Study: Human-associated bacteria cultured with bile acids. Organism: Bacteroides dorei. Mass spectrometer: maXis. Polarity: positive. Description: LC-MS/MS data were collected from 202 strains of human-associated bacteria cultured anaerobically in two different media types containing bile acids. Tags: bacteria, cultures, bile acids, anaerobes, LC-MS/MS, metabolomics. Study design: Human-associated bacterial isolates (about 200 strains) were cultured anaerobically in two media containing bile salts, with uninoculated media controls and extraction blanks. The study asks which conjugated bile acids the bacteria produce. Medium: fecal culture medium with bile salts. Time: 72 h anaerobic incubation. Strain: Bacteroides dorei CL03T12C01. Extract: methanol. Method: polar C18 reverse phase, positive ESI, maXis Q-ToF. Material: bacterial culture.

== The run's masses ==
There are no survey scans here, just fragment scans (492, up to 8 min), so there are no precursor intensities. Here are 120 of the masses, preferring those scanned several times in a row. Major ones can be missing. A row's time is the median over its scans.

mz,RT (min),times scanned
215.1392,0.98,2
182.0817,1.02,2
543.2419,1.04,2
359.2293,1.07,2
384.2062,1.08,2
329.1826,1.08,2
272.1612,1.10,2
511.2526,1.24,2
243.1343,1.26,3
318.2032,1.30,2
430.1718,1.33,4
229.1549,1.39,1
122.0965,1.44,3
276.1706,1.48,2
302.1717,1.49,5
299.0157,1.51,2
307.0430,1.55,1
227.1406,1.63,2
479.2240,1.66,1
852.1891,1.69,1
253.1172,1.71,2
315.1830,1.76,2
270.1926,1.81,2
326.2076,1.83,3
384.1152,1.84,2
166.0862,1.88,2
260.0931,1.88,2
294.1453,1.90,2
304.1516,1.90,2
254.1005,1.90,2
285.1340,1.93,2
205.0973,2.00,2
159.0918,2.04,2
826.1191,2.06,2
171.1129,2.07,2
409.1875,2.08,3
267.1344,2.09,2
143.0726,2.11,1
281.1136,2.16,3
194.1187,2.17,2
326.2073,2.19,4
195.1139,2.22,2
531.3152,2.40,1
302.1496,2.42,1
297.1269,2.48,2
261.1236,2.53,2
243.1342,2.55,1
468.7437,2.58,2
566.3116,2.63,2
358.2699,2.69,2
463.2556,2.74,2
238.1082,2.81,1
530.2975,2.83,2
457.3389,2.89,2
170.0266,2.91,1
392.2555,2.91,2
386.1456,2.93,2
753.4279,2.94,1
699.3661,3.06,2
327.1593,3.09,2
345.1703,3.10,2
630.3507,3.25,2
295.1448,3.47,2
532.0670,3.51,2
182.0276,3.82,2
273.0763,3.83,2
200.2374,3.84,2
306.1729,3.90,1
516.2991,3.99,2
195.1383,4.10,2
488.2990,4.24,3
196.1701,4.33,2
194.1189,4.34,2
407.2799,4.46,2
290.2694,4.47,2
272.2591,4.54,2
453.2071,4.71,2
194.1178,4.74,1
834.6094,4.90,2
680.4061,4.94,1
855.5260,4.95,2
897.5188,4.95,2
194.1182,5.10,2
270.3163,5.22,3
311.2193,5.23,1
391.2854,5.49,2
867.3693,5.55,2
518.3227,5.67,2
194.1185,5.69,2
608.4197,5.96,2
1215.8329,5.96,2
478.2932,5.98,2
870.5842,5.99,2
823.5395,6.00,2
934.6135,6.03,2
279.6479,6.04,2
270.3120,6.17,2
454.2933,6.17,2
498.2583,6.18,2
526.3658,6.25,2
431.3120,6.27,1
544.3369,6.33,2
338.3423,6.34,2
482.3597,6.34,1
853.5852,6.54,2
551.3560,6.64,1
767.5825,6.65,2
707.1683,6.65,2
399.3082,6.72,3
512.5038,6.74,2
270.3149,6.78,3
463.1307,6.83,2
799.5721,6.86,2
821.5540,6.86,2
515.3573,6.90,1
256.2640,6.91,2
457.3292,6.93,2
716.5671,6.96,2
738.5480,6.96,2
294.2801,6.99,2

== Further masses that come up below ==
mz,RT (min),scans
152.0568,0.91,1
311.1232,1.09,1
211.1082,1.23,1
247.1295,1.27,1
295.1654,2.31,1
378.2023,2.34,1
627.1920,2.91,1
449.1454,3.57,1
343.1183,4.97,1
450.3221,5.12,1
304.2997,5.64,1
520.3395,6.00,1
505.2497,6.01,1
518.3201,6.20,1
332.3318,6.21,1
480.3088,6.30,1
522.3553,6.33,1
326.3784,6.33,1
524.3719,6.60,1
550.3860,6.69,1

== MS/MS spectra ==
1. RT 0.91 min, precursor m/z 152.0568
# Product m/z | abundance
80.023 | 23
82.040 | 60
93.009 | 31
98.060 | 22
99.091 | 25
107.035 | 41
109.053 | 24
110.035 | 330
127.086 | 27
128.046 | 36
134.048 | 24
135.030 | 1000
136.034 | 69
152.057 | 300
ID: Putatively guanine (C5H5N5O, [M+H]+): Nc1nc(=O)c2[nH]cnc2[nH]1 Alternative with the same formula: Isoguanine (Nc1nc(=O)[nH]c2nc[nH]c12). Belongs to Imidazopyrimidines.
Peak formulas, by exact mass:
152.057 C5H6N5O+ (precursor)
135.030 C5H3N4O+ (loss of NH3)
110.035 C4H4N3O+ (loss of CH2N2)

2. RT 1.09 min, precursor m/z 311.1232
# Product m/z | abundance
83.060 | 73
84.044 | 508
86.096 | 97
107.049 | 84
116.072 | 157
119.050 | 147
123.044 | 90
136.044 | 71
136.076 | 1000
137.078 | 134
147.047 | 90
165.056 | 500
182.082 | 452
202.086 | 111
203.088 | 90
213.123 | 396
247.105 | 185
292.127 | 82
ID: [M+H]+ of C14H18N2O6; a weak lead is alpha-Glutamyl-Tyrosine, NC(CCC(=O)O)C(=O)NC(Cc1ccc(O)cc1)C(=O)O or something close to it. Confidence 0.68. Likely class: Carboxylic acids and derivatives.
Peak formulas, by exact mass:
213.123 C10H17N2O3+ (loss of C4H2O3)
202.086 C12H12NO2+
182.082 C9H12NO3+
136.076 C8H10NO+
123.044 C7H7O2+
119.050 C8H7O+
107.049 C7H7O+
86.096 C5H12N+
84.044 C4H6NO+
83.060 C4H7N2+

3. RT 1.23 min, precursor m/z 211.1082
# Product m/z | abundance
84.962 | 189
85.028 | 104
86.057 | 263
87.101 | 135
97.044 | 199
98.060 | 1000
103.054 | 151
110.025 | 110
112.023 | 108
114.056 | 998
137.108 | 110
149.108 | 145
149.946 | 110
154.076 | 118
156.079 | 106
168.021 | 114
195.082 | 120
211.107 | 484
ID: [M+H]+ of C10H14N2O3; a weak lead is Cyclic-Pro-hyp, O=C1C2CC(O)CN2C(=O)C2CCCN12 or something close to it. Confidence 0.59. Likely class: Carboxylic acids and derivatives. This scan alone may not settle the call.
Peak formulas, by exact mass:
211.107 C10H15N2O3+ (precursor)
149.108 C9H13N2+ (loss of CH2O3)
114.056 C5H8NO2+ (loss of C5H7NO)
103.054 C8H7+
98.060 C5H8NO+
85.028 C4H5O2+

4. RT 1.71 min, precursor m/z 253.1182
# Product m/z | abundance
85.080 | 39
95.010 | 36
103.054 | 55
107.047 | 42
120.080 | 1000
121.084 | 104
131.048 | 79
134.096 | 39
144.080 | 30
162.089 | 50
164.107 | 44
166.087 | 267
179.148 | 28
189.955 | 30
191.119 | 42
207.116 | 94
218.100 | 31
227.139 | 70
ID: [M+H]+ of C12H16N2O4; a weak lead is Ser-phe, NC(CO)C(=O)NC(Cc1ccccc1)C(=O)O or something close to it. Confidence 0.64. Likely class: Carboxylic acids and derivatives.
Peak formulas, by exact mass:
164.107 C10H14NO+ (loss of C2H3NO3)
120.080 C8H10N+
103.054 C8H7+

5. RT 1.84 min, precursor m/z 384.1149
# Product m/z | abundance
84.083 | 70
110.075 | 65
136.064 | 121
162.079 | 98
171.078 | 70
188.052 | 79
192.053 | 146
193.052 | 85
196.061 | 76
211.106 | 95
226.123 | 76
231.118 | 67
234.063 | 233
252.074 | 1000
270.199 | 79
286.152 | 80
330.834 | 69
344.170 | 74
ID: Likely S-N6-succinyladenosine, O=C(O)CC(Nc1ncnc2c1ncn2C1OC(CO)C(O)C1O)C(=O)O (C14H17N5O8, [M+H]+). Confidence 0.78. Likely class: Purine nucleosides.
Peak formulas, by exact mass:
252.074 C11H12N2O5+•
234.063 C9H8N5O3+
192.053 C9H8N2O3+•
136.064 C7H8N2O+•
Possible structures for C14H17N5O8 [M+H]+ (probability):
S-N6-succinyladenosine, O=C(O)CC(Nc1ncnc2c1ncn2C1OC(CO)C(O)C1O)C(=O)O, p=0.78
none of these, p=0.22

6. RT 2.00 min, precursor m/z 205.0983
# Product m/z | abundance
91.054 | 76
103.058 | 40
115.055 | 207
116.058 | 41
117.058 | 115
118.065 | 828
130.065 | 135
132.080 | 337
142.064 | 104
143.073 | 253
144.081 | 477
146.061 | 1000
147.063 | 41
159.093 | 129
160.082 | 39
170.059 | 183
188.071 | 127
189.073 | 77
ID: Neutral formula C11H12N2O2 ([M+H]+); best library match Tryptophan, SMILES NC(Cc1c[nH]c2ccccc12)C(=O)O. (Organoheterocyclic compounds / Indoles and derivatives).
Peak formulas, by exact mass:
188.071 C11H10NO2+ (loss of NH3)
146.061 C9H8NO+ (loss of C2H5NO)
144.081 C10H10N+ (loss of CH3NO2)
143.073 C10H9N+•
142.064 C10H8N+ (loss of CH5NO2)
132.080 C9H10N+ from *Cc1c[nH]c2ccccc12
130.065 C9H8N+ indolylmethyl (quinolinium)
118.065 C8H8N+ from *c1c[nH]c2ccccc12
115.055 C9H7+ (loss of C2H6N2O2)
91.054 C7H7+

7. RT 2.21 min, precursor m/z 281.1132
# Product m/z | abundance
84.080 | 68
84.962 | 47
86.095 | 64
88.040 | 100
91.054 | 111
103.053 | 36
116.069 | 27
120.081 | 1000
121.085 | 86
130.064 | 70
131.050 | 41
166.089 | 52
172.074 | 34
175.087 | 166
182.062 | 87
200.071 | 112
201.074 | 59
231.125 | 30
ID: Asp-Phe, NC(CC(=O)O)C(=O)NC(Cc1ccccc1)C(=O)O or a close isomer (C13H16N2O5, [M+H]+). Confidence 0.96. Likely class: Carboxylic acids and derivatives.
Peak formulas, by exact mass:
200.071 C12H10NO2+
175.087 C10H11N2O+
130.064 C9H8N+
120.081 C8H10N+
91.054 C7H7+
88.040 C3H6NO2+
84.080 C5H10N+

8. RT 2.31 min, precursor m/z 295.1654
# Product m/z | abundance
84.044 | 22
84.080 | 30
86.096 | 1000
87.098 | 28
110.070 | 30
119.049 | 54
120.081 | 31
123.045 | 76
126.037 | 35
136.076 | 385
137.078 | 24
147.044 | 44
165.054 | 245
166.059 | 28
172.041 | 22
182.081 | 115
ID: [M+H]+ of C15H22N2O4; a weak lead is H-Leu-Tyr-OH, CC(C)CC(N)C(=O)NC(Cc1ccc(O)cc1)C(=O)O or something close to it. Confidence 0.57. Likely class: Carboxylic acids and derivatives.
Peak formulas, by exact mass:
182.081 C9H12NO3+
165.054 C9H9O3+
147.044 C9H7O2+
136.076 C8H10NO+
123.045 C7H7O2+
119.049 C8H7O+
86.096 C5H12N+

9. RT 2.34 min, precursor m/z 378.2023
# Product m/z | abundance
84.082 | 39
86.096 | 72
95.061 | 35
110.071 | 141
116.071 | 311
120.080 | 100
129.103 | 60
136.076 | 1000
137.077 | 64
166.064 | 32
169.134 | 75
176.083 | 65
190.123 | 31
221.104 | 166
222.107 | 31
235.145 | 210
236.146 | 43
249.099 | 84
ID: Likely Tyr-Val-Pro, CC(C)C(NC(=O)C(N)Cc1ccc(O)cc1)C(=O)N1CCCC1C(=O)O or a close isomer (C19H27N3O5, [M+H]+). Confidence 0.75. Likely class: Carboxylic acids and derivatives.
Peak formulas, by exact mass:
235.145 C13H19N2O2+
169.134 C9H17N2O+
136.076 C8H10NO+
129.103 C6H13N2O+
120.080 C8H10N+
116.071 C5H10NO2+
110.071 C5H8N3+
86.096 C5H12N+

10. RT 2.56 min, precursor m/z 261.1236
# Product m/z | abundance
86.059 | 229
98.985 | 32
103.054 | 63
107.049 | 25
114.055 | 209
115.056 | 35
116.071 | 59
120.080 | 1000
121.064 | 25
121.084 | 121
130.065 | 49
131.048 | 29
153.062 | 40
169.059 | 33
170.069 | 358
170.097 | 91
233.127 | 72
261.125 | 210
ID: C14H16N2O3, [M+H]+: cyclo(Phe-4-Hyp) or an isomer (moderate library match). C1(=O)C(Cc2ccccc2)NC(=O)C2CC(O)CN12. (Organic acids and derivatives > Carboxylic acids and derivatives).
Peak formulas, by exact mass:
261.125 C14H17N2O3+ (precursor)
170.069 C7H10N2O3+•
131.048 C9H7O+
120.080 C8H10N+
114.055 C5H8NO2+
103.054 C8H7+

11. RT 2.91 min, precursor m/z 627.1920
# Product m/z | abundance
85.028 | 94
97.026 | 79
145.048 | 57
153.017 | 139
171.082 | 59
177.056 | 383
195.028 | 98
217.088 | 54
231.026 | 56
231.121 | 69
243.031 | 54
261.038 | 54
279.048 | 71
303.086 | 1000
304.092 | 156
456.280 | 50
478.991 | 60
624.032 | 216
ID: [M+H]+ of C28H34O16; a weak lead is COc1ccc(C2CC(=O)c3c(O)cc(OC4OC(CO)C(O)C(O)C4O)cc3O2)cc1OC1OC(CO)C(O)C(O)C1O or something close to it. Confidence 0.50. Likely class: Flavonoids.
Peak formulas, by exact mass:
303.086 C16H15O6+
195.028 C9H7O5+
85.028 C4H5O2+

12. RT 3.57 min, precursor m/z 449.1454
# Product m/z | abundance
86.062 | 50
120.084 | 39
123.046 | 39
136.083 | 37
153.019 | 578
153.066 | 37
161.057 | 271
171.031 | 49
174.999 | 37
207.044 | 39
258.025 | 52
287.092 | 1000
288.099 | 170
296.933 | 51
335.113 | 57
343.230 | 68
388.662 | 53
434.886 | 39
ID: Likely Isosakuranin, COc1ccc(C2CC(=O)c3c(O)cc(OC4OC(CO)C(O)C(O)C4O)cc3O2)cc1 or a close isomer (C22H24O10, [M+H]+). Confidence 0.76. Likely class: Flavonoids.
Peak formulas, by exact mass:
335.113 C17H19O7+
288.099 C16H16O5+•
287.092 C16H15O5+
Possible structures for C22H24O10 [M+H]+ (probability):
Isosakuranin, COc1ccc(C2CC(=O)c3c(O)cc(OC4OC(CO)C(O)C(O)C4O)cc3O2)cc1, p=0.22
none of these, p=0.78

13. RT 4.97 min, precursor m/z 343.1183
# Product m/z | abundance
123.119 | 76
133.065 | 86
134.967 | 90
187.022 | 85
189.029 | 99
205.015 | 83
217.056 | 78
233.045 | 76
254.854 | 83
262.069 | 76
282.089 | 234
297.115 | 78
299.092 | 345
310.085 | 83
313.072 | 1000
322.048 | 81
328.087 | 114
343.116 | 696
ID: [M+H]+ of C19H18O6; a weak lead is Scutellarein tetramethyl ether, COc1ccc(-c2cc(=O)c3c(OC)c(OC)c(OC)cc3o2)cc1 or something close to it. Confidence 0.58. Likely class: Flavonoids.
Peak formulas, by exact mass:
343.116 C19H19O6+ (precursor)
313.072 C17H13O6+ (loss of C2H6)
299.092 C17H15O5+ (loss of C2H4O)
282.089 C17H14O4+•
233.045 C12H9O5+
133.065 C9H9O+
Possible structures for C19H18O6 [M+H]+ (probability):
Scutellarein tetramethyl ether, COc1ccc(-c2cc(=O)c3c(OC)c(OC)c(OC)cc3o2)cc1, p=0.38
zapotin, COc1cccc(OC)c1-c1cc(=O)c2c(OC)c(OC)ccc2o1, p=0.03
none of these, p=0.59

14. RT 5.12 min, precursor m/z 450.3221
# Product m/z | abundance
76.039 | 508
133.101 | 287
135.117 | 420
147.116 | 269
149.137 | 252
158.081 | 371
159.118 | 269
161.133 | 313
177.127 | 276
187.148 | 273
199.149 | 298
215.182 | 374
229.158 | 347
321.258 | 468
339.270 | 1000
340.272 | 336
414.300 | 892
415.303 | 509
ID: Glycoursodeoxycholic acid, CC(CCC(=O)NCC(=O)O)C1CCC2C3C(O)CC4CC(O)CCC4(C)C3CCC12C or a close isomer (C26H43NO5, [M+H]+). Confidence 0.95. Likely class: Steroids and steroid derivatives.
Peak formulas, by exact mass:
414.300 C26H40NO3+ (loss of 2 H2O)
339.270 C24H35O+
321.258 C24H33+
199.149 C15H19+
187.148 C14H19+
177.127 C12H17O+
161.133 C12H17+
158.081 C7H12NO3+
135.117 C10H15+
133.101 C10H13+
76.039 C2H6NO2+
Possible structures for C26H43NO5 [M+H]+ (probability):
Glycoursodeoxycholic acid, CC(CCC(=O)NCC(=O)O)C1CCC2C3C(O)CC4CC(O)CCC4(C)C3CCC12C, p=0.38
glycodeoxycholic acid, CC(CCC(=O)NCC(=O)O)C1CCC2C3CCC4CC(O)CCC4(C)C3CC(O)C12C, p=0.06
Glycohyodeoxycholic acid, CC(CCC(=O)NCC(=O)O)C1CCC2C3CC(O)C4CC(O)CCC4(C)C3CCC12C, p=0.05
none of these, p=0.51

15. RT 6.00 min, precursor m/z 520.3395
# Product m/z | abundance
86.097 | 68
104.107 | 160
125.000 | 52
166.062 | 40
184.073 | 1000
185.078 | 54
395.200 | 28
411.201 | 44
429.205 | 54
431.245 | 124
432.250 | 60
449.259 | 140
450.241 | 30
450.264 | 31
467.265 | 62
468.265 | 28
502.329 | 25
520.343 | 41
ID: Fragments are those of a lysophosphatidylcholine. Mass fits LPC 18:2, C26H50NO7P, as [M+H]+.
Peak formulas, by exact mass:
520.343 C26H51NO7P+ (precursor)
184.073 C5H15NO4P+
125.000 C2H6O4P+
104.107 C5H14NO+
86.097 C5H12N+

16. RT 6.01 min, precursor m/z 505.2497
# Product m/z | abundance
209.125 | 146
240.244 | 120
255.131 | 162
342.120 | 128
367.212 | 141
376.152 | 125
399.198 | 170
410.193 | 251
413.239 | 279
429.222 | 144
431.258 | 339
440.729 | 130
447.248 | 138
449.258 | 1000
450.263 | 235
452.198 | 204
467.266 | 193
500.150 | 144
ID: [M+H]+ of C25H36N4O5S; best candidate, uncertain: Velusetrag, CC(C)n1c(=O)c(C(=O)NC2CC3CCC(C2)N3CC(O)CN(C)S(C)(=O)=O)cc2ccccc21. This scan alone may not settle the call. Confidence 0.54.
Peak formulas, by exact mass:
449.258 C23H37N4O3S+ (loss of C2O2)
431.258 C24H37N3O2S+•
429.222 C24H33N2O3S+ (loss of CH4N2O2)
410.193 C22H26N4O4+•
367.212 C21H27N4O2+
342.120 C18H18N2O5+•
240.244 C14H30N3+
209.125 C6H17N4O4+
Possible structures for C25H36N4O5S [M+H]+ (probability):
Velusetrag, CC(C)n1c(=O)c(C(=O)NC2CC3CCC(C2)N3CC(O)CN(C)S(C)(=O)=O)cc2ccccc21, p=0.54
none of these, p=0.46

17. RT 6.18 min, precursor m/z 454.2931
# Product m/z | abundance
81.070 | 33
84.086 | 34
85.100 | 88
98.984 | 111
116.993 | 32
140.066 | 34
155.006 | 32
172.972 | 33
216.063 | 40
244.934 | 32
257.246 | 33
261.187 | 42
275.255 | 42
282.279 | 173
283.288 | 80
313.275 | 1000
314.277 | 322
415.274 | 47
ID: lysophosphatidylethanolamine; LPE 16:0; C21H44NO7P; [M+H]+.
Peak formulas, by exact mass:
313.275 C19H37O3+
282.279 C18H36NO+
216.063 C5H15NO6P+
98.984 H4O4P+

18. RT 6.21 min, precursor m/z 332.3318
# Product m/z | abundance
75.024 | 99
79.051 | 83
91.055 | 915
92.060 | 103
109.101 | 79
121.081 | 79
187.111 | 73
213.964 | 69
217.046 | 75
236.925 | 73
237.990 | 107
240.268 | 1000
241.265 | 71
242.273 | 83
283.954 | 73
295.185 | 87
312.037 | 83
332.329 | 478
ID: [M]+ of C23H42N; a weak lead is Benzyl-dimethyl-tetradecylammonium, CCCCCCCCCCCCCC[N+](C)(C)Cc1ccccc1 or something close to it. Confidence 0.52. Likely class: Benzene and substituted derivatives. This scan alone may not settle the call.
Peak formulas, by exact mass:
332.329 C23H42N+ (precursor)
240.268 C16H34N+ (loss of C7H8)
109.101 C8H13+
91.055 C7H7+

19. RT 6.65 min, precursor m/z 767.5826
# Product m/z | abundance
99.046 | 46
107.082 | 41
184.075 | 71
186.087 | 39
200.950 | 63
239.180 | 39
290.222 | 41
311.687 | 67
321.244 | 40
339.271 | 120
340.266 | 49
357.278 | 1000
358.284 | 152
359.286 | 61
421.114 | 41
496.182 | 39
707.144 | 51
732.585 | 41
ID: Likely CC(CCC(=O)O)C1CCC2C3C(O)CC4CC(OC(=O)CCC(C)C5CCC6C7CCC8CC(O)CCC8(C)C7CC(O)C56C)CCC4(C)C3CCC12C or a close isomer (C48H78O7, [M+H]+). Confidence 0.76. Likely class: Steroids and steroid derivatives.
Peak formulas, by exact mass:
357.278 C24H37O2+

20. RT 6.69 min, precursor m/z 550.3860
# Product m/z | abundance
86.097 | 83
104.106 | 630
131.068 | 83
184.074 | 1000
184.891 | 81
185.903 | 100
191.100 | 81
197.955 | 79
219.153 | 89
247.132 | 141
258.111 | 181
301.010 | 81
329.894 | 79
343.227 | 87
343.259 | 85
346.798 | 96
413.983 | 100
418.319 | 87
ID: [M+H]+ of LPC 20:1, C28H56NO7P (rule-based lipid annotation).
Peak formulas, by exact mass:
258.111 C8H21NO6P+
247.132 C15H19O3+
184.074 C5H15NO4P+
104.106 C5H14NO+
86.097 C5H12N+

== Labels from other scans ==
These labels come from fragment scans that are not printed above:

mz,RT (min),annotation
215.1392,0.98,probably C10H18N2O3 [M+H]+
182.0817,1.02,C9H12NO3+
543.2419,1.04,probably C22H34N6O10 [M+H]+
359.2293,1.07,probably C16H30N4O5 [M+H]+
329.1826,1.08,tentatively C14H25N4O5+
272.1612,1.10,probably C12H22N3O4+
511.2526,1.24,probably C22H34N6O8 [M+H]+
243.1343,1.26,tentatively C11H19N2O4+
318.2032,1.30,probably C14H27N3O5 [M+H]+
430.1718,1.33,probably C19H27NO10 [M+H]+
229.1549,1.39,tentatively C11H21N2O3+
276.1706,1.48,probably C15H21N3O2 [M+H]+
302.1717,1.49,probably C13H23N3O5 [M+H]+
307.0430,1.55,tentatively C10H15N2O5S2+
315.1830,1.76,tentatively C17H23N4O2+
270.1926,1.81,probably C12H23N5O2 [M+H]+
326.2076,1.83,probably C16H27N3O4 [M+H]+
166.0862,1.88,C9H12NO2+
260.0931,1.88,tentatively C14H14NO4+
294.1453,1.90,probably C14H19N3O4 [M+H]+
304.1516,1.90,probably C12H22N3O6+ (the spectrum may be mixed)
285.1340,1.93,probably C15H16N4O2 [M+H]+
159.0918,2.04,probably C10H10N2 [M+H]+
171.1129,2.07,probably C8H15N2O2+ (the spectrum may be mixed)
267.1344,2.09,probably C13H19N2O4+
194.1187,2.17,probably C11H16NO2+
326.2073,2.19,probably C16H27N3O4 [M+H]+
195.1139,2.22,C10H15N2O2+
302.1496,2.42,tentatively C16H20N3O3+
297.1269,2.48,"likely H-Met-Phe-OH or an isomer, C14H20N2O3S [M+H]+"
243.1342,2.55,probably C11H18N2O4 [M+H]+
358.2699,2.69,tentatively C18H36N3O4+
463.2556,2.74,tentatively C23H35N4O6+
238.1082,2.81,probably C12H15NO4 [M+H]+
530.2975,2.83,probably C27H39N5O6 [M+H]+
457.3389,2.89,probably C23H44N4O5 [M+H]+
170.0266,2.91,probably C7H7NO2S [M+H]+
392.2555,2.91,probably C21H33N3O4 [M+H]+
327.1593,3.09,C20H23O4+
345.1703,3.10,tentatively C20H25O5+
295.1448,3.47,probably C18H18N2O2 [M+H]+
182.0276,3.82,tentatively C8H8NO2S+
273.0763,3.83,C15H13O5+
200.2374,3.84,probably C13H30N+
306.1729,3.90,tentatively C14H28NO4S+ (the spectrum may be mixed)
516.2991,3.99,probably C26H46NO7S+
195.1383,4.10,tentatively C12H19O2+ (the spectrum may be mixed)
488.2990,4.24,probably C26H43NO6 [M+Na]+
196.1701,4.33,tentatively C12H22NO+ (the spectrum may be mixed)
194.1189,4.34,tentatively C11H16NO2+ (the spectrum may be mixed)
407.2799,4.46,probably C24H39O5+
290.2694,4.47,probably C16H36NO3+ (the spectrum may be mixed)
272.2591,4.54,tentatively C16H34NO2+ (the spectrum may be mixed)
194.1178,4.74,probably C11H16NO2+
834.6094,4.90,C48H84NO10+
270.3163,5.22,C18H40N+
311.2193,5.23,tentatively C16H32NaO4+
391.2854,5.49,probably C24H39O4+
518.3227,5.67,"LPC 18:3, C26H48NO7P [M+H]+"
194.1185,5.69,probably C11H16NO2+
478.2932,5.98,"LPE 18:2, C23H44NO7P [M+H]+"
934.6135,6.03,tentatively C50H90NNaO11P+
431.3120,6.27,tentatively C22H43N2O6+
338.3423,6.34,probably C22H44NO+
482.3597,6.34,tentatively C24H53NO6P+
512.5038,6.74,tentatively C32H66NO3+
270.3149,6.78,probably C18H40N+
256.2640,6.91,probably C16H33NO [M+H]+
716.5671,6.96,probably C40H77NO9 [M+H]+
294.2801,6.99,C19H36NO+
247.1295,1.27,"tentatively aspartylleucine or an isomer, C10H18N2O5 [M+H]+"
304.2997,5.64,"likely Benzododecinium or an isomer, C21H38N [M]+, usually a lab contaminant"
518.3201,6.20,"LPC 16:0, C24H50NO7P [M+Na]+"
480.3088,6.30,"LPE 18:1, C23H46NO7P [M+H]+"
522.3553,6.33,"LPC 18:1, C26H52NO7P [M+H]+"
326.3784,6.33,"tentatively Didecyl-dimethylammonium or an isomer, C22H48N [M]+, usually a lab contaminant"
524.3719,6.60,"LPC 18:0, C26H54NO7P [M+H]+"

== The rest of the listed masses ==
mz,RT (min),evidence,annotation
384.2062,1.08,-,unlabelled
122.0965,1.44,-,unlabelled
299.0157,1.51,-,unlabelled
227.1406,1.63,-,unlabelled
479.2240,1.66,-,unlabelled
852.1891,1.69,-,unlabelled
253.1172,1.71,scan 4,"tentatively Ser-phe or an isomer, C12H16N2O4 [M+H]+"
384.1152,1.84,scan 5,"likely S-N6-succinyladenosine, C14H17N5O8 [M+H]+"
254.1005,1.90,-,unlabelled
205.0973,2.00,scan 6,"putatively Tryptophan, C11H12N2O2 [M+H]+"
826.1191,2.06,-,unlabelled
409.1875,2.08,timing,probably [2M+H]+ of the molecule that gives 205.0973 (putatively Tryptophan)
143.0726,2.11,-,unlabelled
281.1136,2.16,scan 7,"Asp-Phe or an isomer, C13H16N2O5 [M+H]+"
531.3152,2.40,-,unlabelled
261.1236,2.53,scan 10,"tentatively cyclo(Phe-4-Hyp) or an isomer, C14H16N2O3 [M+H]+"
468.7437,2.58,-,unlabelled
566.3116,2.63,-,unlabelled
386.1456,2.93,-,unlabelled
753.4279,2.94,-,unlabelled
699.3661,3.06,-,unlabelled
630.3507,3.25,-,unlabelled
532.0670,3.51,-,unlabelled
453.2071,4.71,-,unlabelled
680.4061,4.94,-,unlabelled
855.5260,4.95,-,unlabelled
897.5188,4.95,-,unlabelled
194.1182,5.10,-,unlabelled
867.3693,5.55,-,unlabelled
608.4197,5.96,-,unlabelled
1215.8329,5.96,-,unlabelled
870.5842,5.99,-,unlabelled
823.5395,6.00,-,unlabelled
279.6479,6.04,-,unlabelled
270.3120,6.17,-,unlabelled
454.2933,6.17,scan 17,"LPE 16:0, C21H44NO7P [M+H]+"
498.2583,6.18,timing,probably [M+2Na-H]+ of the molecule that gives 454.2933 (LPE 16:0)
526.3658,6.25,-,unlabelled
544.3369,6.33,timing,probably [M+Na]+ of the molecule that gives 522.3553 (LPC 18:1)
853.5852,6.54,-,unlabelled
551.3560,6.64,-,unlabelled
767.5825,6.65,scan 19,"likely CC(CCC(=O)O)C1CCC2C3C(O)CC4CC(OC(=O)CCC(C)C5CCC6C7CCC8CC(O)CCC8(C)C7CC(O)C56C)CCC4(C)C3CCC12C or an isomer, C48H78O7 [M+H]+"
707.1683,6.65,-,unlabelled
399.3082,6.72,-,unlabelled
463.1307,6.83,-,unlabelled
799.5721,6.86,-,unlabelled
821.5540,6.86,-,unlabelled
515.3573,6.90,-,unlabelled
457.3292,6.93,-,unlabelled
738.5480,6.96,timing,probably [M+Na]+ of the molecule that gives 716.5671 (C40H77NO9)
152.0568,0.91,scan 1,"putatively guanine or an isomer, C5H5N5O [M+H]+"
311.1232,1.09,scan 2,"tentatively alpha-Glutamyl-Tyrosine or an isomer, C14H18N2O6 [M+H]+"
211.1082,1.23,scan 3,"tentatively Cyclic-Pro-hyp or an isomer, C10H14N2O3 [M+H]+"
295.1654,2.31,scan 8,"tentatively H-Leu-Tyr-OH or an isomer, C15H22N2O4 [M+H]+"
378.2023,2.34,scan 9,"likely Tyr-Val-Pro or an isomer, C19H27N3O5 [M+H]+"
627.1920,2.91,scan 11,"tentatively COc1ccc(C2CC(=O)c3c(O)cc(OC4OC(CO)C(O)C(O)C4O)cc3O2)cc1OC1OC(CO)C(O)C(O)C1O or an isomer, C28H34O16 [M+H]+"
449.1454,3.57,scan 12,"likely Isosakuranin or an isomer, C22H24O10 [M+H]+"
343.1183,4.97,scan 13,"tentatively Scutellarein tetramethyl ether or an isomer, C19H18O6 [M+H]+"
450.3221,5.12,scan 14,"Glycoursodeoxycholic acid or an isomer, C26H43NO5 [M+H]+"
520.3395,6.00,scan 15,"LPC 18:2, C26H50NO7P [M+H]+"
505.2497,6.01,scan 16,"tentatively Velusetrag, C25H36N4O5S [M+H]+"
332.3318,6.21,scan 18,"tentatively Benzyl-dimethyl-tetradecylammonium or an isomer, C23H42N [M]+, usually a lab contaminant"
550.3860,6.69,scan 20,"LPC 20:1, C28H56NO7P [M+H]+"

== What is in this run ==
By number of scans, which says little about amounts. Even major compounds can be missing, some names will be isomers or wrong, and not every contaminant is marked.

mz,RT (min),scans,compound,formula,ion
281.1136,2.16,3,Asp-Phe or an isomer,C13H16N2O5,[M+H]+
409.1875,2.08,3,putatively Tryptophan,C11H12N2O2,probably [2M+H]+
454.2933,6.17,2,LPE 16:0,C21H44NO7P,[M+H]+
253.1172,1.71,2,tentatively Ser-phe or an isomer,C12H16N2O4,[M+H]+
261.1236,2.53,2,tentatively cyclo(Phe-4-Hyp) or an isomer,C14H16N2O3,[M+H]+
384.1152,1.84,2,likely S-N6-succinyladenosine,C14H17N5O8,[M+H]+
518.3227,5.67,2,LPC 18:3,C26H48NO7P,[M+H]+
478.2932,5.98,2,LPE 18:2,C23H44NO7P,[M+H]+
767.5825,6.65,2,likely CC(CCC(=O)O)C1CCC2C3C(O)CC4CC(OC(=O)CCC(C)C5CCC6C7CCC8CC(O)CCC8(C)C7CC(O)C56C)CCC4(C)C3CCC12C or an isomer,C48H78O7,[M+H]+
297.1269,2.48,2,likely H-Met-Phe-OH or an isomer,C14H20N2O3S,[M+H]+
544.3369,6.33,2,LPC 18:1,C26H52NO7P,probably [M+Na]+
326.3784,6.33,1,"tentatively Didecyl-dimethylammonium or an isomer, usually a lab contaminant",C22H48N,[M]+
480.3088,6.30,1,LPE 18:1,C23H46NO7P,[M+H]+
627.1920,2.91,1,tentatively COc1ccc(C2CC(=O)c3c(O)cc(OC4OC(CO)C(O)C(O)C4O)cc3O2)cc1OC1OC(CO)C(O)C(O)C1O or an isomer,C28H34O16,[M+H]+
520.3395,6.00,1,LPC 18:2,C26H50NO7P,[M+H]+
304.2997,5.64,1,"likely Benzododecinium or an isomer, usually a lab contaminant",C21H38N,[M]+
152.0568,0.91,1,putatively guanine or an isomer,C5H5N5O,[M+H]+
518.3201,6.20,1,LPC 16:0,C24H50NO7P,[M+Na]+
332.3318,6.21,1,"tentatively Benzyl-dimethyl-tetradecylammonium or an isomer, usually a lab contaminant",C23H42N,[M]+
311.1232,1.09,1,tentatively alpha-Glutamyl-Tyrosine or an isomer,C14H18N2O6,[M+H]+
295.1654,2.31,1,tentatively H-Leu-Tyr-OH or an isomer,C15H22N2O4,[M+H]+
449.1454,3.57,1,likely Isosakuranin or an isomer,C22H24O10,[M+H]+
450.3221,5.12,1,Glycoursodeoxycholic acid or an isomer,C26H43NO5,[M+H]+
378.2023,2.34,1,likely Tyr-Val-Pro or an isomer,C19H27N3O5,[M+H]+
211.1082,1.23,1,tentatively Cyclic-Pro-hyp or an isomer,C10H14N2O3,[M+H]+
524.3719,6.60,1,LPC 18:0,C26H54NO7P,[M+H]+
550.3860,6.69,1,LPC 20:1,C28H56NO7P,[M+H]+
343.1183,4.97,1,tentatively Scutellarein tetramethyl ether or an isomer,C19H18O6,[M+H]+
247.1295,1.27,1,tentatively aspartylleucine or an isomer,C10H18N2O5,[M+H]+
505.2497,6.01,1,tentatively Velusetrag,C25H36N4O5S,[M+H]+